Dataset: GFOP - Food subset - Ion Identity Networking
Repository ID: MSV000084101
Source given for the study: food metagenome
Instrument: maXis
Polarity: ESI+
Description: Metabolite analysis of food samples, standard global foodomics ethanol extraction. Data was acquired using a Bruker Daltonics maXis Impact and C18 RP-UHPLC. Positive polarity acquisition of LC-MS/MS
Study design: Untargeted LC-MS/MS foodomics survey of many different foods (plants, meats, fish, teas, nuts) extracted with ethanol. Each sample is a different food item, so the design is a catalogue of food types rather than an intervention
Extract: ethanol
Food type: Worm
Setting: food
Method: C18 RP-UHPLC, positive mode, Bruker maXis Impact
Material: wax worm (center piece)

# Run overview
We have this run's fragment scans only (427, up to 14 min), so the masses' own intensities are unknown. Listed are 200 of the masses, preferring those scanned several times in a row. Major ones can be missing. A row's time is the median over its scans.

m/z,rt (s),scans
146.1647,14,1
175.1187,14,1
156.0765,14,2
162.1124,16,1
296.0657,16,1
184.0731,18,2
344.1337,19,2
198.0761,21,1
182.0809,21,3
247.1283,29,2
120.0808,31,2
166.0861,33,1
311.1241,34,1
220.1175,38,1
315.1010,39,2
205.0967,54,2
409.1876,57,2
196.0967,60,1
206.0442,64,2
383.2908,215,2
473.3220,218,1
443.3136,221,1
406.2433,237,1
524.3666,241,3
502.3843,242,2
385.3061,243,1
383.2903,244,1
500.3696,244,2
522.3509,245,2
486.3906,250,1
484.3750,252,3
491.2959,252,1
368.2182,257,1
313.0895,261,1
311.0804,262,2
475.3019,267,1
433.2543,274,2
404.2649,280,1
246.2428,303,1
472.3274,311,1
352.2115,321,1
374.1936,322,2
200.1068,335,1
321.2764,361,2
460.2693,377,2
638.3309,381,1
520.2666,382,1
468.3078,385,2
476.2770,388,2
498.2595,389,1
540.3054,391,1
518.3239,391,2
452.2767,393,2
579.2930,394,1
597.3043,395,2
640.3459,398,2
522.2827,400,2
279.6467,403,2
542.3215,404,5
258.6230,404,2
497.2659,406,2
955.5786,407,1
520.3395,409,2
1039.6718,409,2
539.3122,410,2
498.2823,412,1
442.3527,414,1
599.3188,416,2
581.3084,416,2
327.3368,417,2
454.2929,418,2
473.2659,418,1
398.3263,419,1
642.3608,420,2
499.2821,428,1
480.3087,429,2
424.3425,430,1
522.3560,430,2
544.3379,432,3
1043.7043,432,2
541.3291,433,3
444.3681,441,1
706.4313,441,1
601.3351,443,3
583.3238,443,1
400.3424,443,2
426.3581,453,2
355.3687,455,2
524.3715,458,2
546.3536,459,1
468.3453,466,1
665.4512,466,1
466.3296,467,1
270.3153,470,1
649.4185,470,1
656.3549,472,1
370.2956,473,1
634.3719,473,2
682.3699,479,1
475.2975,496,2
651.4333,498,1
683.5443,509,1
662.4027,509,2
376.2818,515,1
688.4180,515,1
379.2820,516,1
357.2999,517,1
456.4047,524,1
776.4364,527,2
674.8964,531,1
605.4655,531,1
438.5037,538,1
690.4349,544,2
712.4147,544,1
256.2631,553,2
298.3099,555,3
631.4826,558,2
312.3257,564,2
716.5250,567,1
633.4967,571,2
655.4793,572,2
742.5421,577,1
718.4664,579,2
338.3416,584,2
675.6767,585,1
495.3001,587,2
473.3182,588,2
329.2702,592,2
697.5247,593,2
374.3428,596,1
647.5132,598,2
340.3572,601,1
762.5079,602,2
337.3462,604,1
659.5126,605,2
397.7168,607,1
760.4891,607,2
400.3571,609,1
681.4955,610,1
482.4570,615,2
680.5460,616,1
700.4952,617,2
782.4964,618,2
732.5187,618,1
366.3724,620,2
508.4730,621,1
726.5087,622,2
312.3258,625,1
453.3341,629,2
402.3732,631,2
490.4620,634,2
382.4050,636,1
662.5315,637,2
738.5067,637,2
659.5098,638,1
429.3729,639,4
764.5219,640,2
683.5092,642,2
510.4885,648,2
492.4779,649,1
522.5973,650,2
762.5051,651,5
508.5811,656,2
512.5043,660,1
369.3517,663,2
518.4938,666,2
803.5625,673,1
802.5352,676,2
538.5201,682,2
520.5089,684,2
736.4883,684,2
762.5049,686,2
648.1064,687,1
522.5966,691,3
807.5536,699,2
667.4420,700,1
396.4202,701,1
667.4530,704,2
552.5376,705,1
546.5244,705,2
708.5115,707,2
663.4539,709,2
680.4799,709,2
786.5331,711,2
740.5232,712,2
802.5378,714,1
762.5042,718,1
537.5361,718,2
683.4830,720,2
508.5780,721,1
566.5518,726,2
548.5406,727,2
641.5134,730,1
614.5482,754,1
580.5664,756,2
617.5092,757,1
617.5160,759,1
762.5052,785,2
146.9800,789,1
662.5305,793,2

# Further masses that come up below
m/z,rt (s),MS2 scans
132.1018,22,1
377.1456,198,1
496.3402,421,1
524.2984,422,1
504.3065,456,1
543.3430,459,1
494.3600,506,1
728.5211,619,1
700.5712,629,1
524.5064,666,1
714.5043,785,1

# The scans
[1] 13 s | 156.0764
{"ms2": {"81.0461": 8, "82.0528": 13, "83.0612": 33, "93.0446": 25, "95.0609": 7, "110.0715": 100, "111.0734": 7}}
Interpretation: Level 2: histidine | C6H9N3O2 | [M+H]+ | OC(=O)C(N)Cc1cnc[nH]1. Compound class: Carboxylic acids and derivatives.
Annotated peaks: 83.0612 = C4H7N2+ | 93.0446 = C5H5N2+ | 95.0609 = C5H7N2+ | 110.0715 = C5H8N3+ histidine immonium

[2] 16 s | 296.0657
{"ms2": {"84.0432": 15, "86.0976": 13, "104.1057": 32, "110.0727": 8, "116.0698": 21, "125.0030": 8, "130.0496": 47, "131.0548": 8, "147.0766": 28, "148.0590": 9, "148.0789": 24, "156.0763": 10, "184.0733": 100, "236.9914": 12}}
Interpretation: Tentatively Glycero-3-phosphocholine, C[N+](C)(C)CCOP(=O)([O-])OCC(O)CO (C8H20NO6P, [M+K]+). This ion alone may not settle the call.
Annotated peaks: 116.0698 = C5H10NO2+ | 130.0496 = C5H8NO3+

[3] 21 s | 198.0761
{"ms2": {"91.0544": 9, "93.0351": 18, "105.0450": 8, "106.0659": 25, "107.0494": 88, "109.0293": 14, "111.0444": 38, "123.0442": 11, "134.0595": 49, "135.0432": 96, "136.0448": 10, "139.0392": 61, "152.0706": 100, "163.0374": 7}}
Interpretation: dopa, C9H11NO4, [M+H]+, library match (level 2). SMILES C(=O)(O)C(N)Cc1ccc(O)c(O)c1. (Organic acids and derivatives > Carboxylic acids and derivatives).
Annotated peaks: 91.0544 = C7H7+ benzyl/tropylium | 106.0659 = C7H8N+ | 107.0494 = C7H7O+ hydroxybenzyl | 111.0444 = C6H7O2+ | 134.0595 = C8H8NO+ | 139.0392 = C7H7O3+ | 152.0706 = C8H10NO2+

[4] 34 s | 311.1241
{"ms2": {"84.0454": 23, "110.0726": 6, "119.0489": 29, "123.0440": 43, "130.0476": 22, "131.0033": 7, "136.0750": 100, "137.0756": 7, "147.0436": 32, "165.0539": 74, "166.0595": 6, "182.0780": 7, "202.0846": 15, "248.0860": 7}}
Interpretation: C14H18N2O6, seen as [M+H]+. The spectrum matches Glutamyltyrosine, NC(CCC(=O)NC(Cc1ccc(O)cc1)C(=O)O)C(=O)O (MSI level 2). (Carboxylic acids and derivatives).
Annotated peaks: 84.0454 = C4H6NO+ | 119.0489 = C8H7O+ | 123.0440 = C7H7O2+ | 136.0750 = C8H10NO+ tyrosine immonium | 147.0436 = C9H7O2+ | 165.0539 = C9H9O3+

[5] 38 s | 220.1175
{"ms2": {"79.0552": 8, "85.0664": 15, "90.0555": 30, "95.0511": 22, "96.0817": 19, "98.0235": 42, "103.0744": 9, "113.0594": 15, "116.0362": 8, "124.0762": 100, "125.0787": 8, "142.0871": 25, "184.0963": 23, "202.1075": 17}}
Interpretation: C9H17NO5, [M+H]+: pantothenic acid or an isomer (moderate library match). CC(C)(CO)C(O)C(=O)NCCC(=O)O. Class: Organic oxygen compounds > Organooxygen compounds.
Annotated peaks: 79.0552 = C6H7+ | 90.0555 = C3H8NO2+ | 96.0817 = C6H10N+ | 98.0235 = C4H4NO2+ | 113.0594 = C6H9O2+ | 124.0762 = C7H10NO+ | 142.0871 = C7H12NO2+ | 184.0963 = C9H14NO3+ | 202.1075 = C9H16NO4+

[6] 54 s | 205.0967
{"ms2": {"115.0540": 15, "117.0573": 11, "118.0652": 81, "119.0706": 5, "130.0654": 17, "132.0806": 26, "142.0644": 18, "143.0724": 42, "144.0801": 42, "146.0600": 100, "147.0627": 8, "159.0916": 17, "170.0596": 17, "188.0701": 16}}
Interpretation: Level 2: Tryptophan | C11H12N2O2 | [M+H]+ | NC(Cc1c[nH]c2ccccc12)C(=O)O. Class: Organoheterocyclic compounds > Indoles and derivatives.
Annotated peaks: 115.0540 = C9H7+ | 117.0573 = C8H7N+• | 118.0652 = C8H8N+ | 130.0654 = C9H8N+ indolylmethyl (quinolinium) | 132.0806 = C9H10N+ | 142.0644 = C10H8N+ | 143.0724 = C10H9N+• | 144.0801 = C10H10N+ | 146.0600 = C9H8NO+ | 159.0916 = C10H11N2+ tryptophan immonium | 170.0596 = C11H8NO+ | 188.0701 = C11H10NO2+

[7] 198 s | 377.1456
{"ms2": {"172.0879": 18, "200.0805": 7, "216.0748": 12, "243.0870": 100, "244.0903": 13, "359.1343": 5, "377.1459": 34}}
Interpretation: Neutral formula C17H20N4O6 ([M+H]+); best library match Riboflavin, SMILES Cc1cc2nc3c(O)nc(=O)nc-3n(CC(O)C(O)C(O)CO)c2cc1C. Class: Organoheterocyclic compounds / Pteridines and derivatives.
Annotated peaks: 172.0879 = C10H10N3+ | 216.0748 = C8H12N2O5+• | 359.1343 = C17H19N4O5+ | 377.1459 = C17H21N4O6+ precursor

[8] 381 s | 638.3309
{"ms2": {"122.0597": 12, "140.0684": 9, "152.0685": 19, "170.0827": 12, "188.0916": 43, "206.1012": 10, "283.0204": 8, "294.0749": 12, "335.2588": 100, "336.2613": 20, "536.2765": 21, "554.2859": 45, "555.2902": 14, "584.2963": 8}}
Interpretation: [M+H]+ of C29H52NO12P; a weak lead is Hexosyl LPE 18:3, CCC=CCC=CCC=CCCCCCCCC(=O)OC(CO)COP(=O)(O)OCCNC1OC(CO)C(O)C(O)C1O or something close to it. Likely class: Glycerophospholipids.
Possible structures for C29H52NO12P [M+H]+ (probability): 0.19 Hexosyl LPE 18:3, CCC=CCC=CCC=CCCCCCCCC(=O)OC(CO)COP(=O)(O)OCCNC1OC(CO)C(O)C(O)C1O | 0.07 CCC=CCC=CCC=CCCCCCCCC(=O)OCC(O)COP(=O)(O)OCCNCC1(O)OCC(O)C(O)C1O (in silico) | 0.04 CCC=CCC=CCC=CCCCCCCCC(=O)OC(CO)COP(=O)(O)OCCNCC1(O)OCC(O)C(O)C1O (in silico) | 0.70 other
Annotated peaks: 122.0597 = C7H8NO+ | 188.0916 = C8H14NO4+ | 283.0204 = C8H12O9P+ | 335.2588 = C21H35O3+ | 536.2765 = C28H43NO7P+

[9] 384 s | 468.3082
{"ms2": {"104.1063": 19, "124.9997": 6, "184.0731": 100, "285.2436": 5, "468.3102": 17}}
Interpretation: lysophosphatidylcholine; LPC 14:0; C22H46NO7P; [M+H]+.
Annotated peaks: 104.1063 = C5H14NO+ | 124.9997 = C2H6O4P+ | 184.0731 = C5H15NO4P+ | 285.2436 = C17H33O3+ | 468.3102 = C22H47NO7P+ precursor

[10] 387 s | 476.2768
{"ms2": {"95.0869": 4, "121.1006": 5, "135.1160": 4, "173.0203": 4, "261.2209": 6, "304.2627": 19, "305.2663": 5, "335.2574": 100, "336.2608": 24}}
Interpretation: Lipid: LPE 18:3 (C23H42NO7P, [M+H]+). Double-bond position and branching are not determined.
Annotated peaks: 121.1006 = C9H13+ | 135.1160 = C10H15+ | 173.0203 = C3H10O6P+ | 261.2209 = C18H29O+ | 304.2627 = C20H34NO+ | 335.2574 = C21H35O3+

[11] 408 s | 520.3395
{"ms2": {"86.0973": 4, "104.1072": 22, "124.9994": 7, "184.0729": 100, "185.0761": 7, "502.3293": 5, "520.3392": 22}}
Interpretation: lysophosphatidylcholine; LPC 18:2; C26H50NO7P; [M+H]+.
Annotated peaks: 86.0973 = C5H12N+ | 104.1072 = C5H14NO+ | 124.9994 = C2H6O4P+ | 184.0729 = C5H15NO4P+ | 502.3293 = C26H49NO6P+ | 520.3392 = C26H51NO7P+ precursor

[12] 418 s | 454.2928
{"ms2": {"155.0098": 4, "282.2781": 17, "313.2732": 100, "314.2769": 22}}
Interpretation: Lipid: LPE 16:0 (C21H44NO7P, [M+H]+).
Annotated peaks: 155.0098 = C3H8O5P+ | 282.2781 = C18H36NO+ | 313.2732 = C19H37O3+

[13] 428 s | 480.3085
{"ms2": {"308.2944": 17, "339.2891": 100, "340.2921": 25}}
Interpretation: [M+H]+ of LPE 18:1, C23H46NO7P (rule-based lipid annotation). Double-bond position and branching are not determined.
Annotated peaks: 308.2944 = C20H38NO+ | 339.2891 = C21H39O3+

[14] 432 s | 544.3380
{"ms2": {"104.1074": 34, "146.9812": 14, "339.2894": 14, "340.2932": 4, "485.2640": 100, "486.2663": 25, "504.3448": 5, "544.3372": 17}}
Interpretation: Level 3: C26H52NO7P | [M+Na]+ | LPC 18:1 or isomer. Compound class: lysophosphatidylcholine.
Annotated peaks: 104.1074 = C5H14NO+ | 146.9812 = C2H5NaO4P+ | 339.2894 = C21H39O3+ | 485.2640 = C23H43NaO7P+

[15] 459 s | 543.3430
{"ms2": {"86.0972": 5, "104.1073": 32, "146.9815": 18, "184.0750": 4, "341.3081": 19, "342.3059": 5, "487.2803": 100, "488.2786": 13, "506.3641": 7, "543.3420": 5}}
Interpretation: A weak lead: LPS 18:0, C24H48NO9P, [M+NH4]+. This ion alone may not settle the call.
Annotated peaks: 86.0972 = C5H12N+ | 104.1073 = C5H14NO+ | 184.0750 = C12H10NO+ | 487.2803 = C20H44N2O9P+ | 543.3420 = C24H52N2O9P+ precursor

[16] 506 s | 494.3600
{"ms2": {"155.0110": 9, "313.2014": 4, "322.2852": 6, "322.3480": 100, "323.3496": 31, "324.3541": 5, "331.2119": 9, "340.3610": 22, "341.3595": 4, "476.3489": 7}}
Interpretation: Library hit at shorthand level: LPE O-20:1 | C25H52NO6P | [M+H]+. (ether lysophosphatidylethanolamine).
Annotated peaks: 155.0110 = C3H8O5P+ | 322.3480 = C22H44N+ | 476.3489 = C25H51NO5P+

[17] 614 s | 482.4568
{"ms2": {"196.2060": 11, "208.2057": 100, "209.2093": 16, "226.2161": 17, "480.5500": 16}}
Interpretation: Likely the lipid Cer 30:1;O2 (C30H59NO3, [M+H]+).
Annotated peaks: 196.2060 = C13H26N+ | 208.2057 = C14H26N+ | 226.2161 = C14H28NO+

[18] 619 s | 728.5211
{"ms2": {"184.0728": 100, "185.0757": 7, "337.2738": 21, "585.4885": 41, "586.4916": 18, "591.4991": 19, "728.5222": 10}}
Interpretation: [M+H]+ of PC 32:3, C40H74NO8P (rule-based lipid annotation). Only the total of carbons and double bonds is known.
Annotated peaks: 184.0728 = C5H15NO4P+ | 337.2738 = C21H37O3+ | 585.4885 = C38H65O4+ | 591.4991 = C37H67O5+ | 728.5222 = C40H75NO8P+ precursor

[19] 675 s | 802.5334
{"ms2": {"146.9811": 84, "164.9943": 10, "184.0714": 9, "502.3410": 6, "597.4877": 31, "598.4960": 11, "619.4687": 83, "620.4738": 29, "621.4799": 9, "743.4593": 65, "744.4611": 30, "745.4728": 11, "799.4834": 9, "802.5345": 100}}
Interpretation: [M+Na]+ of PC 36:5, C44H78NO8P.
Annotated peaks: 146.9811 = C2H5NaO4P+ | 502.3410 = C28H50NNaO3P+ | 743.4593 = C41H69NaO8P+ | 802.5345 = C44H78NNaO8P+ precursor

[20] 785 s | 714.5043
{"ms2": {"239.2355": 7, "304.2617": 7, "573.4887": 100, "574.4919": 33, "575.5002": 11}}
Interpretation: Level 3: PE 34:3 | C39H72NO8P | [M+H]+.
Annotated peaks: 573.4887 = C37H65O4+

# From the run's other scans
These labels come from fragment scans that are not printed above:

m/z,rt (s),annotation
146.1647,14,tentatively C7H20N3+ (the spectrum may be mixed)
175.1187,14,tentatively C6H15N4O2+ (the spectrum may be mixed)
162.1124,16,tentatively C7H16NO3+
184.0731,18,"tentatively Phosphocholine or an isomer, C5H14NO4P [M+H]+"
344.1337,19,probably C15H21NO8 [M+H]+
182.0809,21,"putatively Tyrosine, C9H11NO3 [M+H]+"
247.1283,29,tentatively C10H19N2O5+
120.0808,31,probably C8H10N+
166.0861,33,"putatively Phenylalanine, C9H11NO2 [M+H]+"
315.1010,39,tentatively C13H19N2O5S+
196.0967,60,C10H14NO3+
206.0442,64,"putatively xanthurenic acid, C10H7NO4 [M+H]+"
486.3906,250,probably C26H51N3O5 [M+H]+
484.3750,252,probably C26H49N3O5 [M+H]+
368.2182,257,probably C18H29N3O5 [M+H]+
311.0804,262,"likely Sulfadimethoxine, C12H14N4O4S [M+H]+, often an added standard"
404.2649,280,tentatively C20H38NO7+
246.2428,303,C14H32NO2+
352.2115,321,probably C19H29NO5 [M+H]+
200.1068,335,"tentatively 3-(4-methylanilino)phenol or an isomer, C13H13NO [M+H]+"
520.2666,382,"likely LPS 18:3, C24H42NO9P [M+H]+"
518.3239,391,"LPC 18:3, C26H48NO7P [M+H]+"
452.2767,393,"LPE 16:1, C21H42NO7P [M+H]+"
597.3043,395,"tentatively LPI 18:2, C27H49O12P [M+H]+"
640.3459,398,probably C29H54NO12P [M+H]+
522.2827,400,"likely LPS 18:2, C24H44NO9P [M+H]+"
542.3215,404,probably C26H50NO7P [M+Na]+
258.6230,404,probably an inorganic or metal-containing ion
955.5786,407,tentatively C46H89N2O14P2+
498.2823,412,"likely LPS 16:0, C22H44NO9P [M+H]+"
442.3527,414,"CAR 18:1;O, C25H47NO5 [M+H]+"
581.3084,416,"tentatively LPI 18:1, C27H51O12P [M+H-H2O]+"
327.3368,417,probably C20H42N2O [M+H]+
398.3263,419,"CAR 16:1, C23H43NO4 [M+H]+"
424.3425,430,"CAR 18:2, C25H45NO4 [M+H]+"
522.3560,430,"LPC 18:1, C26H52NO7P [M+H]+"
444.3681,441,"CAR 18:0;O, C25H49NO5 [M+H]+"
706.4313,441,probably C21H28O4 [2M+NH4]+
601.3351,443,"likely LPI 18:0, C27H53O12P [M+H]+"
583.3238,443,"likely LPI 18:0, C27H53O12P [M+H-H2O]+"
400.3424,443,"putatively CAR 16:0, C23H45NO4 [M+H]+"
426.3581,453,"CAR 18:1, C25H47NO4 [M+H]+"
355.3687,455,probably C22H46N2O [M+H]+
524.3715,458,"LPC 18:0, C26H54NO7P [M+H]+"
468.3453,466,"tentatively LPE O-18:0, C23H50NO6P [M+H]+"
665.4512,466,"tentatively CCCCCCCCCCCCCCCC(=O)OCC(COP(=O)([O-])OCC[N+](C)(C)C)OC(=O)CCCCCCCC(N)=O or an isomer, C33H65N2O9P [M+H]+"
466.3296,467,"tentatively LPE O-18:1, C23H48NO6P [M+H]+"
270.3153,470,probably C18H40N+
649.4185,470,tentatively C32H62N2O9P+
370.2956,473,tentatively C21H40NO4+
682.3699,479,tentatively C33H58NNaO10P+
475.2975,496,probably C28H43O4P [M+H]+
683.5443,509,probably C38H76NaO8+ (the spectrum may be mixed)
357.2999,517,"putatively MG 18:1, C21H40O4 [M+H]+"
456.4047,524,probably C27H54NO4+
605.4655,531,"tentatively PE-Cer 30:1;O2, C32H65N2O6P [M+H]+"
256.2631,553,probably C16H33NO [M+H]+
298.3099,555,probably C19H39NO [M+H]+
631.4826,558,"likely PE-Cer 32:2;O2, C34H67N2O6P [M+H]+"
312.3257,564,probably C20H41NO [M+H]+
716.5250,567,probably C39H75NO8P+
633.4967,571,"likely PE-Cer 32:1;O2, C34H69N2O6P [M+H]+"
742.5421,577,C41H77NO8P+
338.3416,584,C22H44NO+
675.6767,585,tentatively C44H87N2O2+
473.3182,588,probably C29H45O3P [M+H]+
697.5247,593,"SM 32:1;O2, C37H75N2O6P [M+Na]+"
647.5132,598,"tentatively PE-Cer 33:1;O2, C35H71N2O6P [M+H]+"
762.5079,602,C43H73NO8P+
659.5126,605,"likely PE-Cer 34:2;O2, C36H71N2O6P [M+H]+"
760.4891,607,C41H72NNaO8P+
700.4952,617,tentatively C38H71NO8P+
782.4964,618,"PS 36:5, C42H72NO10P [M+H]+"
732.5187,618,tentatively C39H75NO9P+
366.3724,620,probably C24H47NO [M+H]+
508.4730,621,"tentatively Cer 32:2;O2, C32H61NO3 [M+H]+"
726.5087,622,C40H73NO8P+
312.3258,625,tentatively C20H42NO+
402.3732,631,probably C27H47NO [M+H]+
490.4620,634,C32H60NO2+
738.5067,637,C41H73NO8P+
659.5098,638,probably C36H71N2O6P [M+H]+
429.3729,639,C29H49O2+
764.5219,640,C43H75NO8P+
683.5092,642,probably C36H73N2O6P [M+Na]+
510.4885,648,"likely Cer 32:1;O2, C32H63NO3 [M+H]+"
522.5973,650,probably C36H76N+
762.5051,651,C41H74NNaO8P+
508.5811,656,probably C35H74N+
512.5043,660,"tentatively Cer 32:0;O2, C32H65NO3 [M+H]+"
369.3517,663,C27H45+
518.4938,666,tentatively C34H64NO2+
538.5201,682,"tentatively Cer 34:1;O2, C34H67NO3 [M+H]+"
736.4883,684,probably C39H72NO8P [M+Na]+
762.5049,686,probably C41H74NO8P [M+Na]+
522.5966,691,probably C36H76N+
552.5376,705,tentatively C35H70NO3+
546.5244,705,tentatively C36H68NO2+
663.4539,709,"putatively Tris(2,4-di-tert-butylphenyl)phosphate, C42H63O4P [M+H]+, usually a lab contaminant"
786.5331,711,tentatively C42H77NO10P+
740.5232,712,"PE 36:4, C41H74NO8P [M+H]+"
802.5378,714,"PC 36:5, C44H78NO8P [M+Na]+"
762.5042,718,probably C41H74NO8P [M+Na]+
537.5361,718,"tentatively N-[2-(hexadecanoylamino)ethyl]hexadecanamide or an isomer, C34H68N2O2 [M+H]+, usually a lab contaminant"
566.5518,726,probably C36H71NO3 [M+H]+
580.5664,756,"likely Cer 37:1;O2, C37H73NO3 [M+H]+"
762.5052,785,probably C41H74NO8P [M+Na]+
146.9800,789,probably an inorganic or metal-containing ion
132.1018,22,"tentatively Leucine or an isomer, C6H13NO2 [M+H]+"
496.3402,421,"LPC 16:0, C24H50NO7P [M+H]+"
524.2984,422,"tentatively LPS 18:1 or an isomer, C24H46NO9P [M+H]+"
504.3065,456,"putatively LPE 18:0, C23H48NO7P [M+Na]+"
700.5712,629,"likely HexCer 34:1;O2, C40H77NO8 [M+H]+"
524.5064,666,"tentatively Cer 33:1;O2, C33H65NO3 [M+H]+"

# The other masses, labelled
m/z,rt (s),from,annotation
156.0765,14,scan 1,"putatively histidine, C6H9N3O2 [M+H]+"
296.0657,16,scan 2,"tentatively Glycero-3-phosphocholine, C8H20NO6P [M+K]+"
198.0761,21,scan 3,"putatively dopa, C9H11NO4 [M+H]+"
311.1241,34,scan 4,"putatively Glutamyltyrosine, C14H18N2O6 [M+H]+"
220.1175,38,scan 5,"tentatively pantothenic acid or an isomer, C9H17NO5 [M+H]+"
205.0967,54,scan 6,"putatively Tryptophan, C11H12N2O2 [M+H]+"
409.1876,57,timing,probably [2M+H]+ of the molecule that gives 205.0967 (putatively Tryptophan)
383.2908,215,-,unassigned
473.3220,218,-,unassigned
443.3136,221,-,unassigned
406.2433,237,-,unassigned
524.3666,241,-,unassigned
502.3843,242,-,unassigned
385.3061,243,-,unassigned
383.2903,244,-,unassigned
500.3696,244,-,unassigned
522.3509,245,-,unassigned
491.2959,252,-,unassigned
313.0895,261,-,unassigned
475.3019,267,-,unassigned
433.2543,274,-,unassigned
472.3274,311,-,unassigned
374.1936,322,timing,probably [M+Na]+ of the molecule that gives 352.2115 (C19H29NO5)
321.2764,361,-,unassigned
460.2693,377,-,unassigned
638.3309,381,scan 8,"tentatively Hexosyl LPE 18:3 or an isomer, C29H52NO12P [M+H]+"
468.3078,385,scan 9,"LPC 14:0, C22H46NO7P [M+H]+"
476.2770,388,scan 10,"LPE 18:3, C23H42NO7P [M+H]+"
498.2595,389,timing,probably [M+Na]+ of the molecule that gives 476.2770 (LPE 18:3)
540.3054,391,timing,probably [M+Na]+ of the molecule that gives 518.3239 (LPC 18:3)
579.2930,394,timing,probably [M+H-H2O]+ of the molecule that gives 597.3043 (tentatively LPI 18:2)
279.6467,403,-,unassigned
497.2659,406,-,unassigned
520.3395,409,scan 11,"LPC 18:2, C26H50NO7P [M+H]+"
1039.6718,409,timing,probably [2M+H]+ of the molecule that gives 520.3395 (LPC 18:2)
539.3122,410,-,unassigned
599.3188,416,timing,probably [M+H]+ of the molecule that gives 581.3084 (tentatively LPI 18:1)
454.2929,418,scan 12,"LPE 16:0, C21H44NO7P [M+H]+"
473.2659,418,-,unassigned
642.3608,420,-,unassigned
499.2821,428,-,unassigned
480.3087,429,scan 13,"LPE 18:1, C23H46NO7P [M+H]+"
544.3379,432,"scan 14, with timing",probably [M+Na]+ of the molecule that gives 522.3560 (LPC 18:1)
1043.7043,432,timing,probably [2M+H]+ of the molecule that gives 522.3560 (LPC 18:1)
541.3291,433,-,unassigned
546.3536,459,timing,probably [M+Na]+ of the molecule that gives 524.3715 (LPC 18:0)
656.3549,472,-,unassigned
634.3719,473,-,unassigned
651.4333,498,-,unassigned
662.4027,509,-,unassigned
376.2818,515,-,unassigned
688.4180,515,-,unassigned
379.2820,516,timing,probably [M+Na]+ of the molecule that gives 357.2999 (putatively MG 18:1)
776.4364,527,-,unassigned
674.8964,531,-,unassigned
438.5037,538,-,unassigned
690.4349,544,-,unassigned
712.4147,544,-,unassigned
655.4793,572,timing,probably [M+Na]+ of the molecule that gives 633.4967 (likely PE-Cer 32:1;O2)
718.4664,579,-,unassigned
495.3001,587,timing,probably [M+Na]+ of the molecule that gives 473.3182 (C29H45O3P)
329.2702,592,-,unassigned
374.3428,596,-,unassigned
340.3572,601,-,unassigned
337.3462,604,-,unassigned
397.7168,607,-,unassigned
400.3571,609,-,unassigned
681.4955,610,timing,probably [M+Na]+ of the molecule that gives 659.5126 (likely PE-Cer 34:2;O2)
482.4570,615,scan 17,"likely Cer 30:1;O2, C30H59NO3 [M+H]+"
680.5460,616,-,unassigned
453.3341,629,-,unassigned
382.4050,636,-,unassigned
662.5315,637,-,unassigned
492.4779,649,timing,probably [M+H-H2O]+ of the molecule that gives 510.4885 (likely Cer 32:1;O2)
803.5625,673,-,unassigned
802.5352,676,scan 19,"PC 36:5, C44H78NO8P [M+Na]+"
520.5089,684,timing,probably [M+H-H2O]+ of the molecule that gives 538.5201 (tentatively Cer 34:1;O2)
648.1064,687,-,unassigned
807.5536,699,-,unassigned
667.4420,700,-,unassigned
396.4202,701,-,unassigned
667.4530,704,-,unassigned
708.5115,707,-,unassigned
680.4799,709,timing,"probably [M+NH4]+ of the molecule that gives 663.4539 (putatively Tris(2,4-di-tert-butylphenyl)phosphate), usually a lab contaminant"
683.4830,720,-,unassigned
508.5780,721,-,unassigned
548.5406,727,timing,probably [M+H-H2O]+ of the molecule that gives 566.5518 (C36H71NO3)
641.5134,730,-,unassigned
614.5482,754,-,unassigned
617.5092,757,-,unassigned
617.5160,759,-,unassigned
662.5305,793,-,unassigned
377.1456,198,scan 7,"putatively Riboflavin, C17H20N4O6 [M+H]+"
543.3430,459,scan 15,"tentatively LPS 18:0, C24H48NO9P [M+NH4]+"
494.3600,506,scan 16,"putatively LPE O-20:1, C25H52NO6P [M+H]+"
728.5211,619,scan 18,"PC 32:3, C40H74NO8P [M+H]+"
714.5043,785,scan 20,"PE 34:3, C39H72NO8P [M+H]+"

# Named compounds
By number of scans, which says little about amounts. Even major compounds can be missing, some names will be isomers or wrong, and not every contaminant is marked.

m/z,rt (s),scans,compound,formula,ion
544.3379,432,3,LPC 18:1,C26H52NO7P,probably [M+Na]+
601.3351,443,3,likely LPI 18:0,C27H53O12P,[M+H]+
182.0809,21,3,putatively Tyrosine,C9H11NO3,[M+H]+
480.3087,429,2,LPE 18:1,C23H46NO7P,[M+H]+
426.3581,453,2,CAR 18:1,C25H47NO4,[M+H]+
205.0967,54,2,putatively Tryptophan,C11H12N2O2,[M+H]+
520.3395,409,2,LPC 18:2,C26H50NO7P,[M+H]+
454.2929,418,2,LPE 16:0,C21H44NO7P,[M+H]+
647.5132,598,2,tentatively PE-Cer 33:1;O2,C35H71N2O6P,[M+H]+
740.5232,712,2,PE 36:4,C41H74NO8P,[M+H]+
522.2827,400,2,likely LPS 18:2,C24H44NO9P,[M+H]+
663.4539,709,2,"putatively Tris(2,4-di-tert-butylphenyl)phosphate, usually a lab contaminant",C42H63O4P,[M+H]+
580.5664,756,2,likely Cer 37:1;O2,C37H73NO3,[M+H]+
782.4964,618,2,PS 36:5,C42H72NO10P,[M+H]+
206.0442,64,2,putatively xanthurenic acid,C10H7NO4,[M+H]+
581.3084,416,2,tentatively LPI 18:1,C27H51O12P,[M+H-H2O]+
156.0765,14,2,putatively histidine,C6H9N3O2,[M+H]+
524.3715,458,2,LPC 18:0,C26H54NO7P,[M+H]+
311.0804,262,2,"likely Sulfadimethoxine, often an added standard",C12H14N4O4S,[M+H]+
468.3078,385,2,LPC 14:0,C22H46NO7P,[M+H]+
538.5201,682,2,tentatively Cer 34:1;O2,C34H67NO3,[M+H]+
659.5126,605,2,likely PE-Cer 34:2;O2,C36H71N2O6P,[M+H]+
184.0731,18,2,tentatively Phosphocholine or an isomer,C5H14NO4P,[M+H]+
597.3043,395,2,tentatively LPI 18:2,C27H49O12P,[M+H]+
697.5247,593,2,SM 32:1;O2,C37H75N2O6P,[M+Na]+
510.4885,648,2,likely Cer 32:1;O2,C32H63NO3,[M+H]+
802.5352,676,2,PC 36:5,C44H78NO8P,[M+Na]+
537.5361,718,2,"tentatively N-[2-(hexadecanoylamino)ethyl]hexadecanamide or an isomer, usually a lab contaminant",C34H68N2O2,[M+H]+
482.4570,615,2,likely Cer 30:1;O2,C30H59NO3,[M+H]+
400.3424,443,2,putatively CAR 16:0,C23H45NO4,[M+H]+
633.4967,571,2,likely PE-Cer 32:1;O2,C34H69N2O6P,[M+H]+
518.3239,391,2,LPC 18:3,C26H48NO7P,[M+H]+
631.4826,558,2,likely PE-Cer 32:2;O2,C34H67N2O6P,[M+H]+
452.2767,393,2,LPE 16:1,C21H42NO7P,[M+H]+
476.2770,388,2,LPE 18:3,C23H42NO7P,[M+H]+
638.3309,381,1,tentatively Hexosyl LPE 18:3 or an isomer,C29H52NO12P,[M+H]+
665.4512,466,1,tentatively CCCCCCCCCCCCCCCC(=O)OCC(COP(=O)([O-])OCC[N+](C)(C)C)OC(=O)CCCCCCCC(N)=O or an isomer,C33H65N2O9P,[M+H]+
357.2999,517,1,putatively MG 18:1,C21H40O4,[M+H]+
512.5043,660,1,tentatively Cer 32:0;O2,C32H65NO3,[M+H]+
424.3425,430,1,CAR 18:2,C25H45NO4,[M+H]+
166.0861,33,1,putatively Phenylalanine,C9H11NO2,[M+H]+
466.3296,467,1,tentatively LPE O-18:1,C23H48NO6P,[M+H]+
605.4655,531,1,tentatively PE-Cer 30:1;O2,C32H65N2O6P,[M+H]+
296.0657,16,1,tentatively Glycero-3-phosphocholine,C8H20NO6P,[M+K]+
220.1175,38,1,tentatively pantothenic acid or an isomer,C9H17NO5,[M+H]+
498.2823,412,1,likely LPS 16:0,C22H44NO9P,[M+H]+
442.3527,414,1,CAR 18:1;O,C25H47NO5,[M+H]+
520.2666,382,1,likely LPS 18:3,C24H42NO9P,[M+H]+
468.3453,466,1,tentatively LPE O-18:0,C23H50NO6P,[M+H]+
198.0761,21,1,putatively dopa,C9H11NO4,[M+H]+
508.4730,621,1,tentatively Cer 32:2;O2,C32H61NO3,[M+H]+
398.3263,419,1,CAR 16:1,C23H43NO4,[M+H]+
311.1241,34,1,putatively Glutamyltyrosine,C14H18N2O6,[M+H]+
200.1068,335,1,tentatively 3-(4-methylanilino)phenol or an isomer,C13H13NO,[M+H]+
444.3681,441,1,CAR 18:0;O,C25H49NO5,[M+H]+
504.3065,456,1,putatively LPE 18:0,C23H48NO7P,[M+Na]+
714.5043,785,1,PE 34:3,C39H72NO8P,[M+H]+
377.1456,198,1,putatively Riboflavin,C17H20N4O6,[M+H]+
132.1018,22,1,tentatively Leucine or an isomer,C6H13NO2,[M+H]+
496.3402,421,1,LPC 16:0,C24H50NO7P,[M+H]+
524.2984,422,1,tentatively LPS 18:1 or an isomer,C24H46NO9P,[M+H]+
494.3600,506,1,putatively LPE O-20:1,C25H52NO6P,[M+H]+
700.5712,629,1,likely HexCer 34:1;O2,C40H77NO8,[M+H]+
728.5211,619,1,PC 32:3,C40H74NO8P,[M+H]+
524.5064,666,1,tentatively Cer 33:1;O2,C33H65NO3,[M+H]+
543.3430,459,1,tentatively LPS 18:0,C24H48NO9P,[M+NH4]+